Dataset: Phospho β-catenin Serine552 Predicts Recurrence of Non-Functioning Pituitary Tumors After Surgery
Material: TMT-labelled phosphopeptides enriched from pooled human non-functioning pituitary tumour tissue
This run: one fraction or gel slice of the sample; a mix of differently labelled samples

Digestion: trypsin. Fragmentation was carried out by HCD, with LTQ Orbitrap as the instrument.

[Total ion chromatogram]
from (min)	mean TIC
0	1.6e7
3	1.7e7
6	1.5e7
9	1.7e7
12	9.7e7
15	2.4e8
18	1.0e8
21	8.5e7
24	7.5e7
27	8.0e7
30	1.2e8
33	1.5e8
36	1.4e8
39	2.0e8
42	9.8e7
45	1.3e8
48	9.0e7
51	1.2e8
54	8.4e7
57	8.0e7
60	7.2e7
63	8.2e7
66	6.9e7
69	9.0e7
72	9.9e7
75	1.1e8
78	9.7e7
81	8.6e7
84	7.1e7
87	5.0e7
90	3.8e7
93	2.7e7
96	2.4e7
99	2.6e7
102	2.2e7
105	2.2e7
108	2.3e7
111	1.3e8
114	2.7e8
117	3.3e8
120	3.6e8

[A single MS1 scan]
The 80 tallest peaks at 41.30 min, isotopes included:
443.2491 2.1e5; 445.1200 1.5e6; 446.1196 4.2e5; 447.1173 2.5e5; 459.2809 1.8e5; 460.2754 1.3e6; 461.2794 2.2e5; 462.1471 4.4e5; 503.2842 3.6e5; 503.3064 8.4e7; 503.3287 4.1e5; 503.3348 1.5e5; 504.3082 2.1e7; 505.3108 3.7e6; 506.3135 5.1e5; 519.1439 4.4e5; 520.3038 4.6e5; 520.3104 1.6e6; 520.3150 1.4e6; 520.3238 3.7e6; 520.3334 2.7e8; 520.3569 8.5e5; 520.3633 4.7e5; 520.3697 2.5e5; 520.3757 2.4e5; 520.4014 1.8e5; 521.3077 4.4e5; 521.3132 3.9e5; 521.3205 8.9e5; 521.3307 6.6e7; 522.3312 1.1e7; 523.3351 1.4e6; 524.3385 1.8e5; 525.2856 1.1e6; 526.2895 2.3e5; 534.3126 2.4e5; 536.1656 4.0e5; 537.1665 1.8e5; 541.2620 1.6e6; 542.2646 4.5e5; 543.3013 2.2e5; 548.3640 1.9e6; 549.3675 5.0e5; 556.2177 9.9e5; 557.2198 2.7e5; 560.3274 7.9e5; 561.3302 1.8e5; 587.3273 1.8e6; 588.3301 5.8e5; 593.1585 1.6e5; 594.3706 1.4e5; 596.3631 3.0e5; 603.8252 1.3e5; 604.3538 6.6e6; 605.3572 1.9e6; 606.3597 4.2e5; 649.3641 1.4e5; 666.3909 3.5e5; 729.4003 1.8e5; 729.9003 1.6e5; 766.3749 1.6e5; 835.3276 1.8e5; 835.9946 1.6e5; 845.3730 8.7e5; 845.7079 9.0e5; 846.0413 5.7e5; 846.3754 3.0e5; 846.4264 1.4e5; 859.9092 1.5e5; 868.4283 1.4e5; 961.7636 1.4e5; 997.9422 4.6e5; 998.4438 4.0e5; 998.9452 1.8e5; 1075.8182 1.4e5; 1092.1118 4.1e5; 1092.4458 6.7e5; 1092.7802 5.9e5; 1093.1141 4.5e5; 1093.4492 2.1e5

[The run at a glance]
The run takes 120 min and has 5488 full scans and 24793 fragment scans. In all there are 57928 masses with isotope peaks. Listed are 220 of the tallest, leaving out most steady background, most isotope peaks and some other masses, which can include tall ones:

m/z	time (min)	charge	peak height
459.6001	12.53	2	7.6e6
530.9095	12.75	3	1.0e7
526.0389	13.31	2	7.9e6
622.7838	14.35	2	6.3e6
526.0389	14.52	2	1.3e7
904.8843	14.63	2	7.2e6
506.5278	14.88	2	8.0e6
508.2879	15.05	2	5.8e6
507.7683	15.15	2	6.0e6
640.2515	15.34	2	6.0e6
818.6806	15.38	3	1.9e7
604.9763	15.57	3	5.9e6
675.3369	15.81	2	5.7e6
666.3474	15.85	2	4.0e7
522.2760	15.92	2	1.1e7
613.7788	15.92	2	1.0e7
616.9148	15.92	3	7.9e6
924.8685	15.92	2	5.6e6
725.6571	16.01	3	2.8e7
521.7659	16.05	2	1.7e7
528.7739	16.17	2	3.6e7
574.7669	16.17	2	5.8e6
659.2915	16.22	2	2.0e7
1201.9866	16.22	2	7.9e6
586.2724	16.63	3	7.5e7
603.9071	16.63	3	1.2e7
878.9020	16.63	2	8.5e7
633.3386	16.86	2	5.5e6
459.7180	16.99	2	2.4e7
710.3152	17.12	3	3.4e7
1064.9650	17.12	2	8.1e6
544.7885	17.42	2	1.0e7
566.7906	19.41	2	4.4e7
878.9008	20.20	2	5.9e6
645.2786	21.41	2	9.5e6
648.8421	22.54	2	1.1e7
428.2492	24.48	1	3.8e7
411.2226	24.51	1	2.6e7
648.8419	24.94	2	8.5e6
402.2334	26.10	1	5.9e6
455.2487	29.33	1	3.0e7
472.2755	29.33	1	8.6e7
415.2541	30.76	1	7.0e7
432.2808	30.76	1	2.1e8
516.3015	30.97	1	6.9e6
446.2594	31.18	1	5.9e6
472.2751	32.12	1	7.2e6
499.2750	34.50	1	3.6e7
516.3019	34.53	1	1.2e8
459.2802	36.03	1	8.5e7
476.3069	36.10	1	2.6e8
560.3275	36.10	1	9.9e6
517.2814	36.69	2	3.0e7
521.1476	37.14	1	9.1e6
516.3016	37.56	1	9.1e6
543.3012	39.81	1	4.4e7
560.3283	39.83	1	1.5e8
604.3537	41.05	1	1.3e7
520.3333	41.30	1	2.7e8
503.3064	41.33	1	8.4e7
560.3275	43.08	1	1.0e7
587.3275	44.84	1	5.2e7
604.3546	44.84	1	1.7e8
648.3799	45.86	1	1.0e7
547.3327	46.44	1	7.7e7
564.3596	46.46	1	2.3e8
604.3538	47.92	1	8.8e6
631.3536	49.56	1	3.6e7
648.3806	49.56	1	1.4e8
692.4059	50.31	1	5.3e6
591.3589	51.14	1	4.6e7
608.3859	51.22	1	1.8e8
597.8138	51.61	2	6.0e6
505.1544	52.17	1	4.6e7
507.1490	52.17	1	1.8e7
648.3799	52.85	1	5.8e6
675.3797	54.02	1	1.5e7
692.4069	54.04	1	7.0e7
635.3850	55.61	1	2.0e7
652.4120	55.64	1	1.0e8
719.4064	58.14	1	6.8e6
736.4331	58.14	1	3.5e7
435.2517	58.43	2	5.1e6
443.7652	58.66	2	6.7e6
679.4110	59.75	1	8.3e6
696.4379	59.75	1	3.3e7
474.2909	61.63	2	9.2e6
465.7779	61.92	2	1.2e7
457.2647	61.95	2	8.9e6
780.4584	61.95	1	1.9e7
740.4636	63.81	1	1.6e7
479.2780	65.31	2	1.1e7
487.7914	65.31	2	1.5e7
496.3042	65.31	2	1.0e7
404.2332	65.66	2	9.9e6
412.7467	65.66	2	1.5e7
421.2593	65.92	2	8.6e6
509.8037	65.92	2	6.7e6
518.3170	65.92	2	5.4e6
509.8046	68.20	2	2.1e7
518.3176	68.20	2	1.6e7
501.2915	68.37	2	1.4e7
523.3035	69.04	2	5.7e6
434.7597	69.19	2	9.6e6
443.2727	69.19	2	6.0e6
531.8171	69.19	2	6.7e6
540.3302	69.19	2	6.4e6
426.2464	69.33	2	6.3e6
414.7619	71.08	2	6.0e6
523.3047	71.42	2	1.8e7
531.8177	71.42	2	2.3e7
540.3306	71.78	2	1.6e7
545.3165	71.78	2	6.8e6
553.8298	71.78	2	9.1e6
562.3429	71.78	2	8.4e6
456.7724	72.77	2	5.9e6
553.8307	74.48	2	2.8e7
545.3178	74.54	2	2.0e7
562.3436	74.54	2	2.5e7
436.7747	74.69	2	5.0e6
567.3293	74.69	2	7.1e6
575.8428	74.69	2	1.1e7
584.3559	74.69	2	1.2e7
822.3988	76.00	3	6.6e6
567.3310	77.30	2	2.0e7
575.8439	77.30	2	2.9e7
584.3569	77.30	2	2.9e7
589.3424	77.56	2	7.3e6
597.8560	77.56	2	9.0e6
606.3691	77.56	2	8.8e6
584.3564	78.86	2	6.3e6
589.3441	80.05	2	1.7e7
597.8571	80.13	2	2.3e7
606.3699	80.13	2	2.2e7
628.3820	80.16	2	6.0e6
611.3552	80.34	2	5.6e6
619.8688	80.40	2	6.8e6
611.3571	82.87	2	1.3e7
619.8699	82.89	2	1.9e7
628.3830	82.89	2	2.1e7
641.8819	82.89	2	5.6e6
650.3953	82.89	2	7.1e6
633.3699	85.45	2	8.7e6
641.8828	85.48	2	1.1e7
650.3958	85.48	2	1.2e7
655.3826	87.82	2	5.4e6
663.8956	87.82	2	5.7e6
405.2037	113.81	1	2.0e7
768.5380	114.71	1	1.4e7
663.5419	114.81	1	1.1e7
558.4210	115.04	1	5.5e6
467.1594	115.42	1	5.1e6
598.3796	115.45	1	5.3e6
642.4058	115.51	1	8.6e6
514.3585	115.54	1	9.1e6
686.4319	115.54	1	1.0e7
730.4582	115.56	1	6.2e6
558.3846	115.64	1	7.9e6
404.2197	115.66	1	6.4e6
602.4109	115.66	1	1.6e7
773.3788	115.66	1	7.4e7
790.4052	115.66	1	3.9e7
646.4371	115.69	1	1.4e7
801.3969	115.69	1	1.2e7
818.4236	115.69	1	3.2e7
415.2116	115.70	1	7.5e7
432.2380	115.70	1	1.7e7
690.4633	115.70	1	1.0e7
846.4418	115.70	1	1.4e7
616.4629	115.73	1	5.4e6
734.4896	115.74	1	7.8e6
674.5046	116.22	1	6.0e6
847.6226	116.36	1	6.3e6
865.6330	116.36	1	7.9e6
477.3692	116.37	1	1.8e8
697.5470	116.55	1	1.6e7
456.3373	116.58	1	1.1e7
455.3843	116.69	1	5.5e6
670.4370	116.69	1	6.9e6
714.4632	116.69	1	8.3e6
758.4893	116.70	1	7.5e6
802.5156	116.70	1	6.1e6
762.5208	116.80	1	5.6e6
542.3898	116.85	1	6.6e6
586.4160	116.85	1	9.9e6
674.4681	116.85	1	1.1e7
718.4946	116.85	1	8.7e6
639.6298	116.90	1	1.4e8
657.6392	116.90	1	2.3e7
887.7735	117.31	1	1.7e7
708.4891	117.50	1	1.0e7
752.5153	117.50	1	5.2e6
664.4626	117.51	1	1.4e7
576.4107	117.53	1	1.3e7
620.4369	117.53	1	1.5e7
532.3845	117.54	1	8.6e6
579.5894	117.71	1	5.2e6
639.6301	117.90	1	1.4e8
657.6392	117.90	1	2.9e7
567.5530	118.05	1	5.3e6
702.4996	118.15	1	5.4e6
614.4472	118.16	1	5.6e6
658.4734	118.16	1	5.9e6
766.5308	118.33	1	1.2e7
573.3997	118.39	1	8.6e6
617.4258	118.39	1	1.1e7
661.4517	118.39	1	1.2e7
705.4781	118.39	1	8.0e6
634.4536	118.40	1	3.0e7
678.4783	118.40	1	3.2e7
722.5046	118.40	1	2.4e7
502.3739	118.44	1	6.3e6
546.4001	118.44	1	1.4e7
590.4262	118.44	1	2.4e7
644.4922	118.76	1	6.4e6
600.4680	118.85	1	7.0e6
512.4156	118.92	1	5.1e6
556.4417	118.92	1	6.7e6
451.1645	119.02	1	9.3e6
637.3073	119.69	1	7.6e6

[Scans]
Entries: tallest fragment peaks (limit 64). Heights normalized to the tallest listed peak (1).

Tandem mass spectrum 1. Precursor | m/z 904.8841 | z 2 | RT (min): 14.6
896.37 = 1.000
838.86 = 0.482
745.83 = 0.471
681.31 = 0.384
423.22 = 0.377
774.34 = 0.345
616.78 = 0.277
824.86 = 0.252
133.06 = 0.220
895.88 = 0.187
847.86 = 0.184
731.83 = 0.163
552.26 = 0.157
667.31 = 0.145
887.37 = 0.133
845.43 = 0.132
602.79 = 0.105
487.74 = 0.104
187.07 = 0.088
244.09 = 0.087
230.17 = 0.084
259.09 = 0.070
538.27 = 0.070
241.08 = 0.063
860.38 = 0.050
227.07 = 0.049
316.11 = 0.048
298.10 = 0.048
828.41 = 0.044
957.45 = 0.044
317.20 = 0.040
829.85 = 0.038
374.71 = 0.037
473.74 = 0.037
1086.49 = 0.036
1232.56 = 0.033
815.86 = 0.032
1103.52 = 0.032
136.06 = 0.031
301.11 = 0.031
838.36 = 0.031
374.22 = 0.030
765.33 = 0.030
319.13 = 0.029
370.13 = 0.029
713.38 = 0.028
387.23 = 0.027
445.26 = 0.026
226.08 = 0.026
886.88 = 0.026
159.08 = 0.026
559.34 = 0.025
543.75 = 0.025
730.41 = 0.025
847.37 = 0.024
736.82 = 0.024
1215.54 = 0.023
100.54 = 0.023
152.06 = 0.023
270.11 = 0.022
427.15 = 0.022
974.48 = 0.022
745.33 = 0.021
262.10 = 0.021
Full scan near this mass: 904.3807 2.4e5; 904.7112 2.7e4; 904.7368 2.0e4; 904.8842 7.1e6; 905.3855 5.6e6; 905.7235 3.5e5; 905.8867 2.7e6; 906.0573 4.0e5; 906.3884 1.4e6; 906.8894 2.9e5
Best hit: (+229.16)-SQREDEEEEEGEN (prob. 99%)
From: Secretogranin-1 (CHGB, P05060)
Fragment matches: 133.06 -> y1; 159.08 -> internal-EG-CO; 187.07 -> internal-EG; 230.17 -> tag ion; 241.08 -> internal-EE-H2O; 244.09 -> y2-H2O; 259.09 -> internal-EE; 262.10 -> y2; 298.10 -> internal-EEG-H2O; 301.11 -> y3-H2O; 316.11 -> internal-EEG; 317.20 -> b1; 319.13 -> y3; 445.26 -> b2; 487.74 -> b6^2; 543.75 -> b7-NH3^2; 552.26 -> b7^2; 616.78 -> b8^2; 681.31 -> b9^2; 713.38 -> b4-NH3; 730.41 -> b4; 736.82 -> b10-H2O^2; 745.83 -> b10^2; 765.33 -> b11-H2O^2; 774.34 -> b11^2; 828.41 -> b5-NH3; 829.85 -> b12-H2O^2; 838.86 -> b12^2; 845.43 -> b5; 895.88 -> precursor-H2O^2; 896.37 -> precursor-NH3^2; 957.45 -> b6-NH3; 974.48 -> b6; 1086.49 -> b7-NH3; 1103.52 -> b7; 1215.54 -> b8-NH3; 1232.56 -> b8

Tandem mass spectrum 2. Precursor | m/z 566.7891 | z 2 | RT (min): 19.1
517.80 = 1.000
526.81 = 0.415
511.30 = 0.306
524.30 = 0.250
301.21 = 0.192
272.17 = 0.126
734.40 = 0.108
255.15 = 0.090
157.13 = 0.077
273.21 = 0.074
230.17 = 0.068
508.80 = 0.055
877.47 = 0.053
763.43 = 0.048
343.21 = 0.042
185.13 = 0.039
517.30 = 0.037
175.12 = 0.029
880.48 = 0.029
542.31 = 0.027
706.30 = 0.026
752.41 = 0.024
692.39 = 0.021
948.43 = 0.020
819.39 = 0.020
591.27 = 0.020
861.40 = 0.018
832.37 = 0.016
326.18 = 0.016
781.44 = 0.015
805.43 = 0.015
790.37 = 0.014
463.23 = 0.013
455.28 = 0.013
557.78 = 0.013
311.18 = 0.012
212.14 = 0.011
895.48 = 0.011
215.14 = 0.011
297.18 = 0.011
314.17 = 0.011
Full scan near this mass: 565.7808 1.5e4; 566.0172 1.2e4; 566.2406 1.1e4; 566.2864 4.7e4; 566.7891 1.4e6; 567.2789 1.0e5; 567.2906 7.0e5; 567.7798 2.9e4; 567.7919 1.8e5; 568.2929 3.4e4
Best hit: (+229.16)-APGS(+79.97)PAAPR (prob. 99%)
From: Neural proliferation differentiation and control protein 1 (NPDC1, Q9NQX5)
Fragment matches: 175.12 -> y1; 230.17 -> tag ion; 255.15 -> y2-NH3; 272.17 -> y2; 273.21 -> a1; 301.21 -> b1; 326.18 -> y3-NH3; 343.21 -> y3; 455.28 -> b3; 511.30 -> y5; 517.80 -> precursor-H3PO4^2; 524.30 -> b4-H3PO4; 557.78 -> precursor-H2O^2; 692.39 -> b6-H3PO4; 734.40 -> y8-H3PO4; 763.43 -> b7-H3PO4; 790.37 -> b6; 832.37 -> y8; 861.40 -> b7

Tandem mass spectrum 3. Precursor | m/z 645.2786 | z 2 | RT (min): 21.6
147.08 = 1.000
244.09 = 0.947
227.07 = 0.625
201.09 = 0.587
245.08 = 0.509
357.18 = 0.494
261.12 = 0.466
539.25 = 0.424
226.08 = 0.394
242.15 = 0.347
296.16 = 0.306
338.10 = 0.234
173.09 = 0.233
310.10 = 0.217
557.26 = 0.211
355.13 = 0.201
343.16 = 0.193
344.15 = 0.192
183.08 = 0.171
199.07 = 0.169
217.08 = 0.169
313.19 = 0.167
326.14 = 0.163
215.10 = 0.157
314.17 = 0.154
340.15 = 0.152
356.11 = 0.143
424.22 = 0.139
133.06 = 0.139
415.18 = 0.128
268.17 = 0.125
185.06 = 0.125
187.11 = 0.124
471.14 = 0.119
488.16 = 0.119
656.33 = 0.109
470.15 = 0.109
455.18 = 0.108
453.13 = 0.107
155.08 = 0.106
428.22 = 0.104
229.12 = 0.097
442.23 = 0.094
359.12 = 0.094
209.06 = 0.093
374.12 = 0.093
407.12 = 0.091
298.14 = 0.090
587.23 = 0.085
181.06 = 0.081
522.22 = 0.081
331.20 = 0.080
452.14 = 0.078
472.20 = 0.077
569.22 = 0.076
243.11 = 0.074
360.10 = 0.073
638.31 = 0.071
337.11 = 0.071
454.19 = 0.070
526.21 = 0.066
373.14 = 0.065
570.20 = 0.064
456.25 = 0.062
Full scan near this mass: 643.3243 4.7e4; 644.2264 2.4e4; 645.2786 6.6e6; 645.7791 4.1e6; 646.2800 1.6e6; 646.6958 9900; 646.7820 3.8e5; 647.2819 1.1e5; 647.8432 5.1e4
Best hit: EALQDVEDENQ (prob. 99%)
From: 14-3-3 protein epsilon (YWHAE, P62258)
Fragment matches: 147.08 -> y1; 173.09 -> a2; 183.08 -> b2-H2O; 187.11 -> internal-DV-CO; 201.09 -> b2; 215.10 -> internal-DV; 217.08 -> internal-ED-CO; 227.07 -> internal-ED-H2O; 229.12 -> internal-VE; 242.15 -> internal-LQ; 243.11 -> y2-H2O; 244.09 -> y2-NH3; 245.08 -> internal-ED; 261.12 -> y2; 296.16 -> b3-H2O; 313.19 -> internal-ALQ; 314.17 -> b3; 326.14 -> internal-DVE-H2O; 343.16 -> internal-QDV; 344.15 -> internal-DVE; 356.11 -> internal-EDE-H2O; 357.18 -> internal-LQD; 359.12 -> internal-DEN; 373.14 -> y3-NH3; 374.12 -> internal-EDE; 424.22 -> b4-H2O; 428.22 -> internal-ALQD; 442.23 -> b4; 456.25 -> internal-LQDV; 472.20 -> internal-QDVE; 488.16 -> y4-NH3; 539.25 -> b5-H2O; 557.26 -> b5; 638.31 -> b6-H2O; 656.33 -> b6

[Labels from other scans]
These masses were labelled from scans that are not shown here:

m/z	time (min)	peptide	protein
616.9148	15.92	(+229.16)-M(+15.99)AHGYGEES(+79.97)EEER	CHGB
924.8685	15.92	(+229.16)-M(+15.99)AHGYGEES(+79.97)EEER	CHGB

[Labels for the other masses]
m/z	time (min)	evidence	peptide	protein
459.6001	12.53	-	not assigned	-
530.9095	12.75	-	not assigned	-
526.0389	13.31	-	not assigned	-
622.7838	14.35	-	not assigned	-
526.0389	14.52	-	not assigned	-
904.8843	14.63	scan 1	(+229.16)-SQREDEEEEEGEN	CHGB
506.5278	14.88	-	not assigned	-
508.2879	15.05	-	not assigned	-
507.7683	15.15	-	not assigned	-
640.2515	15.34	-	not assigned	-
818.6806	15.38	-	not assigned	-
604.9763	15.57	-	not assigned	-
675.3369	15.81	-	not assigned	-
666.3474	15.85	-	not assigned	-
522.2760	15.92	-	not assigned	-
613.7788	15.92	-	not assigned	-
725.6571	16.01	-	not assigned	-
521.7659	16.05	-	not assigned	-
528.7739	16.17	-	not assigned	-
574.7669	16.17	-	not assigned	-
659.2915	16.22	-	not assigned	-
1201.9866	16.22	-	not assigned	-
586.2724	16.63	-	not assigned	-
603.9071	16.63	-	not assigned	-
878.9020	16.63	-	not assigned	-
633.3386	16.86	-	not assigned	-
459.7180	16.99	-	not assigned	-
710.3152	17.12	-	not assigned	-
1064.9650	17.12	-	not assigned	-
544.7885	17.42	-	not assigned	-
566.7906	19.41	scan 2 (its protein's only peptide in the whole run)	(+229.16)-APGS(+79.97)PAAPR	NPDC1 (rests on one peptide)
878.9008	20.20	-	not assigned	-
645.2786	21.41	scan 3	EALQDVEDENQ	YWHAE
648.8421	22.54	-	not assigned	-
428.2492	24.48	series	likely an ethoxylated polymer, one of a series with steps of C2H4O	-
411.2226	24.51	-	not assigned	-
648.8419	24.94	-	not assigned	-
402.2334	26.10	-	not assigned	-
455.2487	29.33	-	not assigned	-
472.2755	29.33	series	likely an ethoxylated polymer, one of a series with steps of C2H4O	-
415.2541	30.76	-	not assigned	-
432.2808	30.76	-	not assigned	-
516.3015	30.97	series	likely an ethoxylated polymer, one of a series with steps of C2H4O	-
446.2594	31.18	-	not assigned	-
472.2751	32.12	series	likely an ethoxylated polymer, one of a series with steps of C2H4O	-
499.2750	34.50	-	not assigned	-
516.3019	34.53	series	likely an ethoxylated polymer, one of a series with steps of C2H4O	-
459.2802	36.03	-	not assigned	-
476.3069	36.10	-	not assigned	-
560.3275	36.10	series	likely an ethoxylated polymer, one of a series with steps of C2H4O	-
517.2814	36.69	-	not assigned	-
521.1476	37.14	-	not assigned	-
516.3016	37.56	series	likely an ethoxylated polymer, one of a series with steps of C2H4O	-
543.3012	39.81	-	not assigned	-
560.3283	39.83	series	likely an ethoxylated polymer, one of a series with steps of C2H4O	-
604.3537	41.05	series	likely an ethoxylated polymer, one of a series with steps of C2H4O	-
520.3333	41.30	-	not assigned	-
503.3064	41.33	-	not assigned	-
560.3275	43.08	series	likely an ethoxylated polymer, one of a series with steps of C2H4O	-
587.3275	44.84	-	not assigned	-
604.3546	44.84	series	likely an ethoxylated polymer, one of a series with steps of C2H4O	-
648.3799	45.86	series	likely an ethoxylated polymer, one of a series with steps of C2H4O	-
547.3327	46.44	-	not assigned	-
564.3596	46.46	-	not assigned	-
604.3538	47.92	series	likely an ethoxylated polymer, one of a series with steps of C2H4O	-
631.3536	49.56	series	likely an ethoxylated polymer, one of a series with steps of C2H4O	-
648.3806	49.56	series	likely an ethoxylated polymer, one of a series with steps of C2H4O	-
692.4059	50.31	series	likely an ethoxylated polymer, one of a series with steps of C2H4O	-
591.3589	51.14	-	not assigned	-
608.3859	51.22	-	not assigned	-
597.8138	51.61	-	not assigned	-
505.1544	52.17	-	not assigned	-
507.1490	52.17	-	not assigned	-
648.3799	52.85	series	likely an ethoxylated polymer, one of a series with steps of C2H4O	-
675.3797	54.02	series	likely an ethoxylated polymer, one of a series with steps of C2H4O	-
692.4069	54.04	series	likely an ethoxylated polymer, one of a series with steps of C2H4O	-
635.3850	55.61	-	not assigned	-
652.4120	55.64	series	likely an ethoxylated polymer, one of a series with steps of C2H4O	-
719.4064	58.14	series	likely an ethoxylated polymer, one of a series with steps of C2H4O	-
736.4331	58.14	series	likely an ethoxylated polymer, one of a series with steps of C2H4O	-
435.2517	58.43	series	likely an ethoxylated polymer, one of a series with steps of C2H4O	-
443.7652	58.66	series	likely an ethoxylated polymer, one of a series with steps of C2H4O	-
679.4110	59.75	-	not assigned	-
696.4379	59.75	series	likely an ethoxylated polymer, one of a series with steps of C2H4O	-
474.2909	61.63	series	likely an ethoxylated polymer, one of a series with steps of C2H4O	-
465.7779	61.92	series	likely an ethoxylated polymer, one of a series with steps of C2H4O	-
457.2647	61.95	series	likely an ethoxylated polymer, one of a series with steps of C2H4O	-
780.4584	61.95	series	likely an ethoxylated polymer, one of a series with steps of C2H4O	-
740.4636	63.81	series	likely an ethoxylated polymer, one of a series with steps of C2H4O	-
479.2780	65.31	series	likely an ethoxylated polymer, one of a series with steps of C2H4O	-
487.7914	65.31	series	likely an ethoxylated polymer, one of a series with steps of C2H4O	-
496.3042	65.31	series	likely an ethoxylated polymer, one of a series with steps of C2H4O	-
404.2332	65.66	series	likely an ethoxylated polymer, one of a series with steps of C2H4O	-
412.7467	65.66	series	likely an ethoxylated polymer, one of a series with steps of C2H4O	-
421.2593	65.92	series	likely an ethoxylated polymer, one of a series with steps of C2H4O	-
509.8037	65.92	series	likely an ethoxylated polymer, one of a series with steps of C2H4O	-
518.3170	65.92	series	likely an ethoxylated polymer, one of a series with steps of C2H4O	-
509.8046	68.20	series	likely an ethoxylated polymer, one of a series with steps of C2H4O	-
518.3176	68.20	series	likely an ethoxylated polymer, one of a series with steps of C2H4O	-
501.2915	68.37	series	likely an ethoxylated polymer, one of a series with steps of C2H4O	-
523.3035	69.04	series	likely an ethoxylated polymer, one of a series with steps of C2H4O	-
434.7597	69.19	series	likely an ethoxylated polymer, one of a series with steps of C2H4O	-
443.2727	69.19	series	likely an ethoxylated polymer, one of a series with steps of C2H4O	-
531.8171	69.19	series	likely an ethoxylated polymer, one of a series with steps of C2H4O	-
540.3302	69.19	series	likely an ethoxylated polymer, one of a series with steps of C2H4O	-
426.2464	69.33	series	likely an ethoxylated polymer, one of a series with steps of C2H4O	-
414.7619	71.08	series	likely an ethoxylated polymer, one of a series with steps of C2H4O	-
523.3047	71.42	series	likely an ethoxylated polymer, one of a series with steps of C2H4O	-
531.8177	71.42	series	likely an ethoxylated polymer, one of a series with steps of C2H4O	-
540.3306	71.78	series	likely an ethoxylated polymer, one of a series with steps of C2H4O	-
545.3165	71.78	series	likely an ethoxylated polymer, one of a series with steps of C2H4O	-
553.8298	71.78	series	likely an ethoxylated polymer, one of a series with steps of C2H4O	-
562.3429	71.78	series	likely an ethoxylated polymer, one of a series with steps of C2H4O	-
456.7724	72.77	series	likely an ethoxylated polymer, one of a series with steps of C2H4O	-
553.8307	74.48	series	likely an ethoxylated polymer, one of a series with steps of C2H4O	-
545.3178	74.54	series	likely an ethoxylated polymer, one of a series with steps of C2H4O	-
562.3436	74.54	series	likely an ethoxylated polymer, one of a series with steps of C2H4O	-
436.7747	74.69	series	likely an ethoxylated polymer, one of a series with steps of C2H4O	-
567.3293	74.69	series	likely an ethoxylated polymer, one of a series with steps of C2H4O	-
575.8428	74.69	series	likely an ethoxylated polymer, one of a series with steps of C2H4O	-
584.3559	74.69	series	likely an ethoxylated polymer, one of a series with steps of C2H4O	-
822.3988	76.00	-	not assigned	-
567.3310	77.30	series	likely an ethoxylated polymer, one of a series with steps of C2H4O	-
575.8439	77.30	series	likely an ethoxylated polymer, one of a series with steps of C2H4O	-
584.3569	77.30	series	likely an ethoxylated polymer, one of a series with steps of C2H4O	-
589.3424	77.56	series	likely an ethoxylated polymer, one of a series with steps of C2H4O	-
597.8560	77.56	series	likely an ethoxylated polymer, one of a series with steps of C2H4O	-
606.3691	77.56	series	likely an ethoxylated polymer, one of a series with steps of C2H4O	-
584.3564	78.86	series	likely an ethoxylated polymer, one of a series with steps of C2H4O	-
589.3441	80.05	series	likely an ethoxylated polymer, one of a series with steps of C2H4O	-
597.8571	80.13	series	likely an ethoxylated polymer, one of a series with steps of C2H4O	-
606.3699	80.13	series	likely an ethoxylated polymer, one of a series with steps of C2H4O	-
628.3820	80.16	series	likely an ethoxylated polymer, one of a series with steps of C2H4O	-
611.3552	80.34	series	likely an ethoxylated polymer, one of a series with steps of C2H4O	-
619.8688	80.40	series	likely an ethoxylated polymer, one of a series with steps of C2H4O	-
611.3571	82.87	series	likely an ethoxylated polymer, one of a series with steps of C2H4O	-
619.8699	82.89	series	likely an ethoxylated polymer, one of a series with steps of C2H4O	-
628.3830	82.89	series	likely an ethoxylated polymer, one of a series with steps of C2H4O	-
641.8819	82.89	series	likely an ethoxylated polymer, one of a series with steps of C2H4O	-
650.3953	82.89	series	likely an ethoxylated polymer, one of a series with steps of C2H4O	-
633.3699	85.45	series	likely an ethoxylated polymer, one of a series with steps of C2H4O	-
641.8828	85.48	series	likely an ethoxylated polymer, one of a series with steps of C2H4O	-
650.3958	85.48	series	likely an ethoxylated polymer, one of a series with steps of C2H4O	-
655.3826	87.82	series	likely an ethoxylated polymer, one of a series with steps of C2H4O	-
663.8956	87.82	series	likely an ethoxylated polymer, one of a series with steps of C2H4O	-
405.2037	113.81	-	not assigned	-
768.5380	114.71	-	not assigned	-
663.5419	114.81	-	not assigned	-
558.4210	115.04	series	likely an ethoxylated polymer, one of a series with steps of C2H4O	-
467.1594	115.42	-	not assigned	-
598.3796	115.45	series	likely an ethoxylated polymer, one of a series with steps of C2H4O	-
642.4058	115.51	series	likely an ethoxylated polymer, one of a series with steps of C2H4O	-
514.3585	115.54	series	likely an ethoxylated polymer, one of a series with steps of C2H4O	-
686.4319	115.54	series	likely an ethoxylated polymer, one of a series with steps of C2H4O	-
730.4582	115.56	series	likely an ethoxylated polymer, one of a series with steps of C2H4O	-
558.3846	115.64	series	likely an ethoxylated polymer, one of a series with steps of C2H4O	-
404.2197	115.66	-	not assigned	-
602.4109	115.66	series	likely an ethoxylated polymer, one of a series with steps of C2H4O	-
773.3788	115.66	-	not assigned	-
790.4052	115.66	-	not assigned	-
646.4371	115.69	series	likely an ethoxylated polymer, one of a series with steps of C2H4O	-
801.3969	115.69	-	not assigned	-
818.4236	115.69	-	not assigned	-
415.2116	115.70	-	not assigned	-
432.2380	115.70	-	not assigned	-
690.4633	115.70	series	likely an ethoxylated polymer, one of a series with steps of C2H4O	-
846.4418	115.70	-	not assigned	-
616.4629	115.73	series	likely an ethoxylated polymer, one of a series with steps of C2H4O	-
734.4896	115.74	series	likely an ethoxylated polymer, one of a series with steps of C2H4O	-
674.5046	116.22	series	likely an ethoxylated polymer, one of a series with steps of C2H4O	-
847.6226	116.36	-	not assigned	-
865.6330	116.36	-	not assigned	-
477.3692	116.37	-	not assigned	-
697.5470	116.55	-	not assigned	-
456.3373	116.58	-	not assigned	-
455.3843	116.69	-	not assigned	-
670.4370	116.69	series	likely an ethoxylated polymer, one of a series with steps of C2H4O	-
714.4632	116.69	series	likely an ethoxylated polymer, one of a series with steps of C2H4O	-
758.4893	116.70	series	likely an ethoxylated polymer, one of a series with steps of C2H4O	-
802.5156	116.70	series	likely an ethoxylated polymer, one of a series with steps of C2H4O	-
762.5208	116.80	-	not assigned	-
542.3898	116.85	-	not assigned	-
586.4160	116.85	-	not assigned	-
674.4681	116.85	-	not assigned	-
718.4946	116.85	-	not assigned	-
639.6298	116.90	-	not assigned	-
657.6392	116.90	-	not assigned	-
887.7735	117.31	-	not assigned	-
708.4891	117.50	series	likely an ethoxylated polymer, one of a series with steps of C2H4O	-
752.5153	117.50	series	likely an ethoxylated polymer, one of a series with steps of C2H4O	-
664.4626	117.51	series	likely an ethoxylated polymer, one of a series with steps of C2H4O	-
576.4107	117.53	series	likely an ethoxylated polymer, one of a series with steps of C2H4O	-
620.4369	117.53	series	likely an ethoxylated polymer, one of a series with steps of C2H4O	-
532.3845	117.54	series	likely an ethoxylated polymer, one of a series with steps of C2H4O	-
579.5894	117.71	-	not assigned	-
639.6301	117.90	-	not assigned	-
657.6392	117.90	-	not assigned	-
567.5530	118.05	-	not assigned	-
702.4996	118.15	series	likely an ethoxylated polymer, one of a series with steps of C2H4O	-
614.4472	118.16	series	likely an ethoxylated polymer, one of a series with steps of C2H4O	-
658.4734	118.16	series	likely an ethoxylated polymer, one of a series with steps of C2H4O	-
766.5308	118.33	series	likely an ethoxylated polymer, one of a series with steps of C2H4O	-
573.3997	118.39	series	likely an ethoxylated polymer, one of a series with steps of C2H4O	-
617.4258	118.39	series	likely an ethoxylated polymer, one of a series with steps of C2H4O	-
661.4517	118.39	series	likely an ethoxylated polymer, one of a series with steps of C2H4O	-
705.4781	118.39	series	likely an ethoxylated polymer, one of a series with steps of C2H4O	-
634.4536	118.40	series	likely an ethoxylated polymer, one of a series with steps of C2H4O	-
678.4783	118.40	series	likely an ethoxylated polymer, one of a series with steps of C2H4O	-
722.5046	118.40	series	likely an ethoxylated polymer, one of a series with steps of C2H4O	-
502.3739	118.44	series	likely an ethoxylated polymer, one of a series with steps of C2H4O	-
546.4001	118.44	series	likely an ethoxylated polymer, one of a series with steps of C2H4O	-
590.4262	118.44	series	likely an ethoxylated polymer, one of a series with steps of C2H4O	-
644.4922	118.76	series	likely an ethoxylated polymer, one of a series with steps of C2H4O	-
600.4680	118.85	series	likely an ethoxylated polymer, one of a series with steps of C2H4O	-
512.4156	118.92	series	likely an ethoxylated polymer, one of a series with steps of C2H4O	-
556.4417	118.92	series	likely an ethoxylated polymer, one of a series with steps of C2H4O	-
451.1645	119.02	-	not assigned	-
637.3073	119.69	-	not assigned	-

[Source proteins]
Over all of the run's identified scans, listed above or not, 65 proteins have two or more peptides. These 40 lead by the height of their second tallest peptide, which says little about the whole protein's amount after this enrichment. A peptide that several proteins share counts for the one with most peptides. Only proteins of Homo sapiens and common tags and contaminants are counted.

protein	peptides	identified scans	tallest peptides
Secretogranin-1 (CHGB, P05060)	13	43	7.9e6 7.2e6 3.7e6
Chromogranin-A (CHGA, P10645)	11	37	3.3e6 2.2e6 8.5e5
Fibrinogen beta chain (FGB, P02675)	6	20	1.2e6 7.3e5 4.9e5
Albumin (ALB, P02768)	10	29	1.3e6 6.1e5 4.9e5
Tubulin beta-4B chain (TUBB4B, P68371) (or a close relative)	4	31	4.7e6 5.8e5 2.9e5
Pro-opiomelanocortin (POMC, P01189)	3	11	2.2e6 4.2e5 1.0e5
Transformer-2 protein homolog alpha (TRA2A, Q13595)	4	8	4.7e5 4.1e5 3.7e5
Serine/arginine repetitive matrix protein 2 (SRRM2, Q9UQ35)	10	19	5.8e5 3.8e5 1.5e5
14-3-3 protein epsilon (YWHAE, P62258)	4	10	9.5e6 3.5e5 5.2e4
Rab GDP dissociation inhibitor alpha (GDI1, P31150)	2	9	1.4e6 3.5e5
Transcriptional regulator protein Pur-beta (PURB, Q96QR8)	2	3	3.9e5 3.0e5
Nuclear ubiquitous casein and cyclin-dependent kinase substrate 1 (NUCKS1, Q9H1E3)	5	9	2.6e5 2.5e5 7.9e4
Secretogranin-2 (SCG2, P13521)	6	9	2.8e5 1.9e5 1.8e5
Heat shock protein HSP 90-alpha (HSP90AA1, P07900)	4	6	2.8e5 1.9e5 1.6e5
Bcl-2-associated transcription factor 1 (BCLAF1, Q9NYF8)	3	3	2.9e5 1.9e5 0
RNA-binding protein 8A (RBM8A, Q9Y5S9)	2	4	8.0e5 1.8e5
Antithrombin-III (SERPINC1, P01008)	2	3	2.9e5 1.6e5
Microtubule-associated protein 1B (MAP1B, P46821)	8	14	2.4e5 1.3e5 1.2e5
Serine/arginine repetitive matrix protein 1 (SRRM1, Q8IYB3)	3	6	2.4e5 1.3e5 0
Vinculin (VCL, P18206)	2	3	5.1e5 1.3e5
Tubulin alpha-1A chain (TUBA1A, Q71U36) (or a close relative)	4	8	1.6e5 1.2e5 5.6e4
Ankyrin repeat and IBR domain-containing protein 1 (ANKIB1, Q9P2G1)	2	3	1.7e6 1.1e5
Non-histone chromosomal protein HMG-17 (HMGN2, P05204)	2	2	2.2e5 1.1e5
14-3-3 protein eta (YWHAH, Q04917)	2	3	2.4e5 1.0e5
Clusterin (CLU, P10909)	2	4	7.1e5 9.7e4
E3 ubiquitin-protein ligase HUWE1 (HUWE1, Q7Z6Z7)	4	5	1.4e5 9.4e4 6.5e4
Protein SEC13 homolog (SEC13, P55735)	2	5	2.2e5 9.3e4
SWI/SNF complex subunit SMARCC2 (SMARCC2, Q8TAQ2)	2	4	4.3e5 8.2e4
Ubiquitin-like modifier-activating enzyme 1 (UBA1, P22314)	3	4	1.1e5 8.1e4 0
ADP-ribosylation factor-binding protein GGA1 (GGA1, Q9UJY5)	2	2	1.0e5 7.1e4
Neurofilament medium polypeptide (NEFM, P07197)	3	3	1.3e5 6.4e4 0
Transcription factor BTF3 (BTF3, P20290)	4	6	7.5e5 5.6e4 3.5e4
Microtubule-associated protein tau (MAPT, P10636)	2	2	8.2e4 5.5e4
Heat shock 70 kDa protein 4 (HSPA4, P34932)	2	5	2.1e6 5.2e4
Cytoplasmic dynein 1 heavy chain 1 (DYNC1H1, Q14204)	2	2	8.2e5 5.1e4
Alpha-1-antichymotrypsin (SERPINA3, P01011)	2	2	1.1e5 4.9e4
Alpha-1-antitrypsin (SERPINA1, P01009)	3	6	5.4e5 4.1e4 2.2e4
Trafficking protein particle complex subunit 3 (TRAPPC3, O43617)	2	2	4.5e5 4.1e4
Fibrillin-1 (FBN1, P35555)	2	2	5.2e4 3.9e4
Protein disulfide-isomerase A4 (PDIA4, P13667)	2	2	3.1e5 3.7e4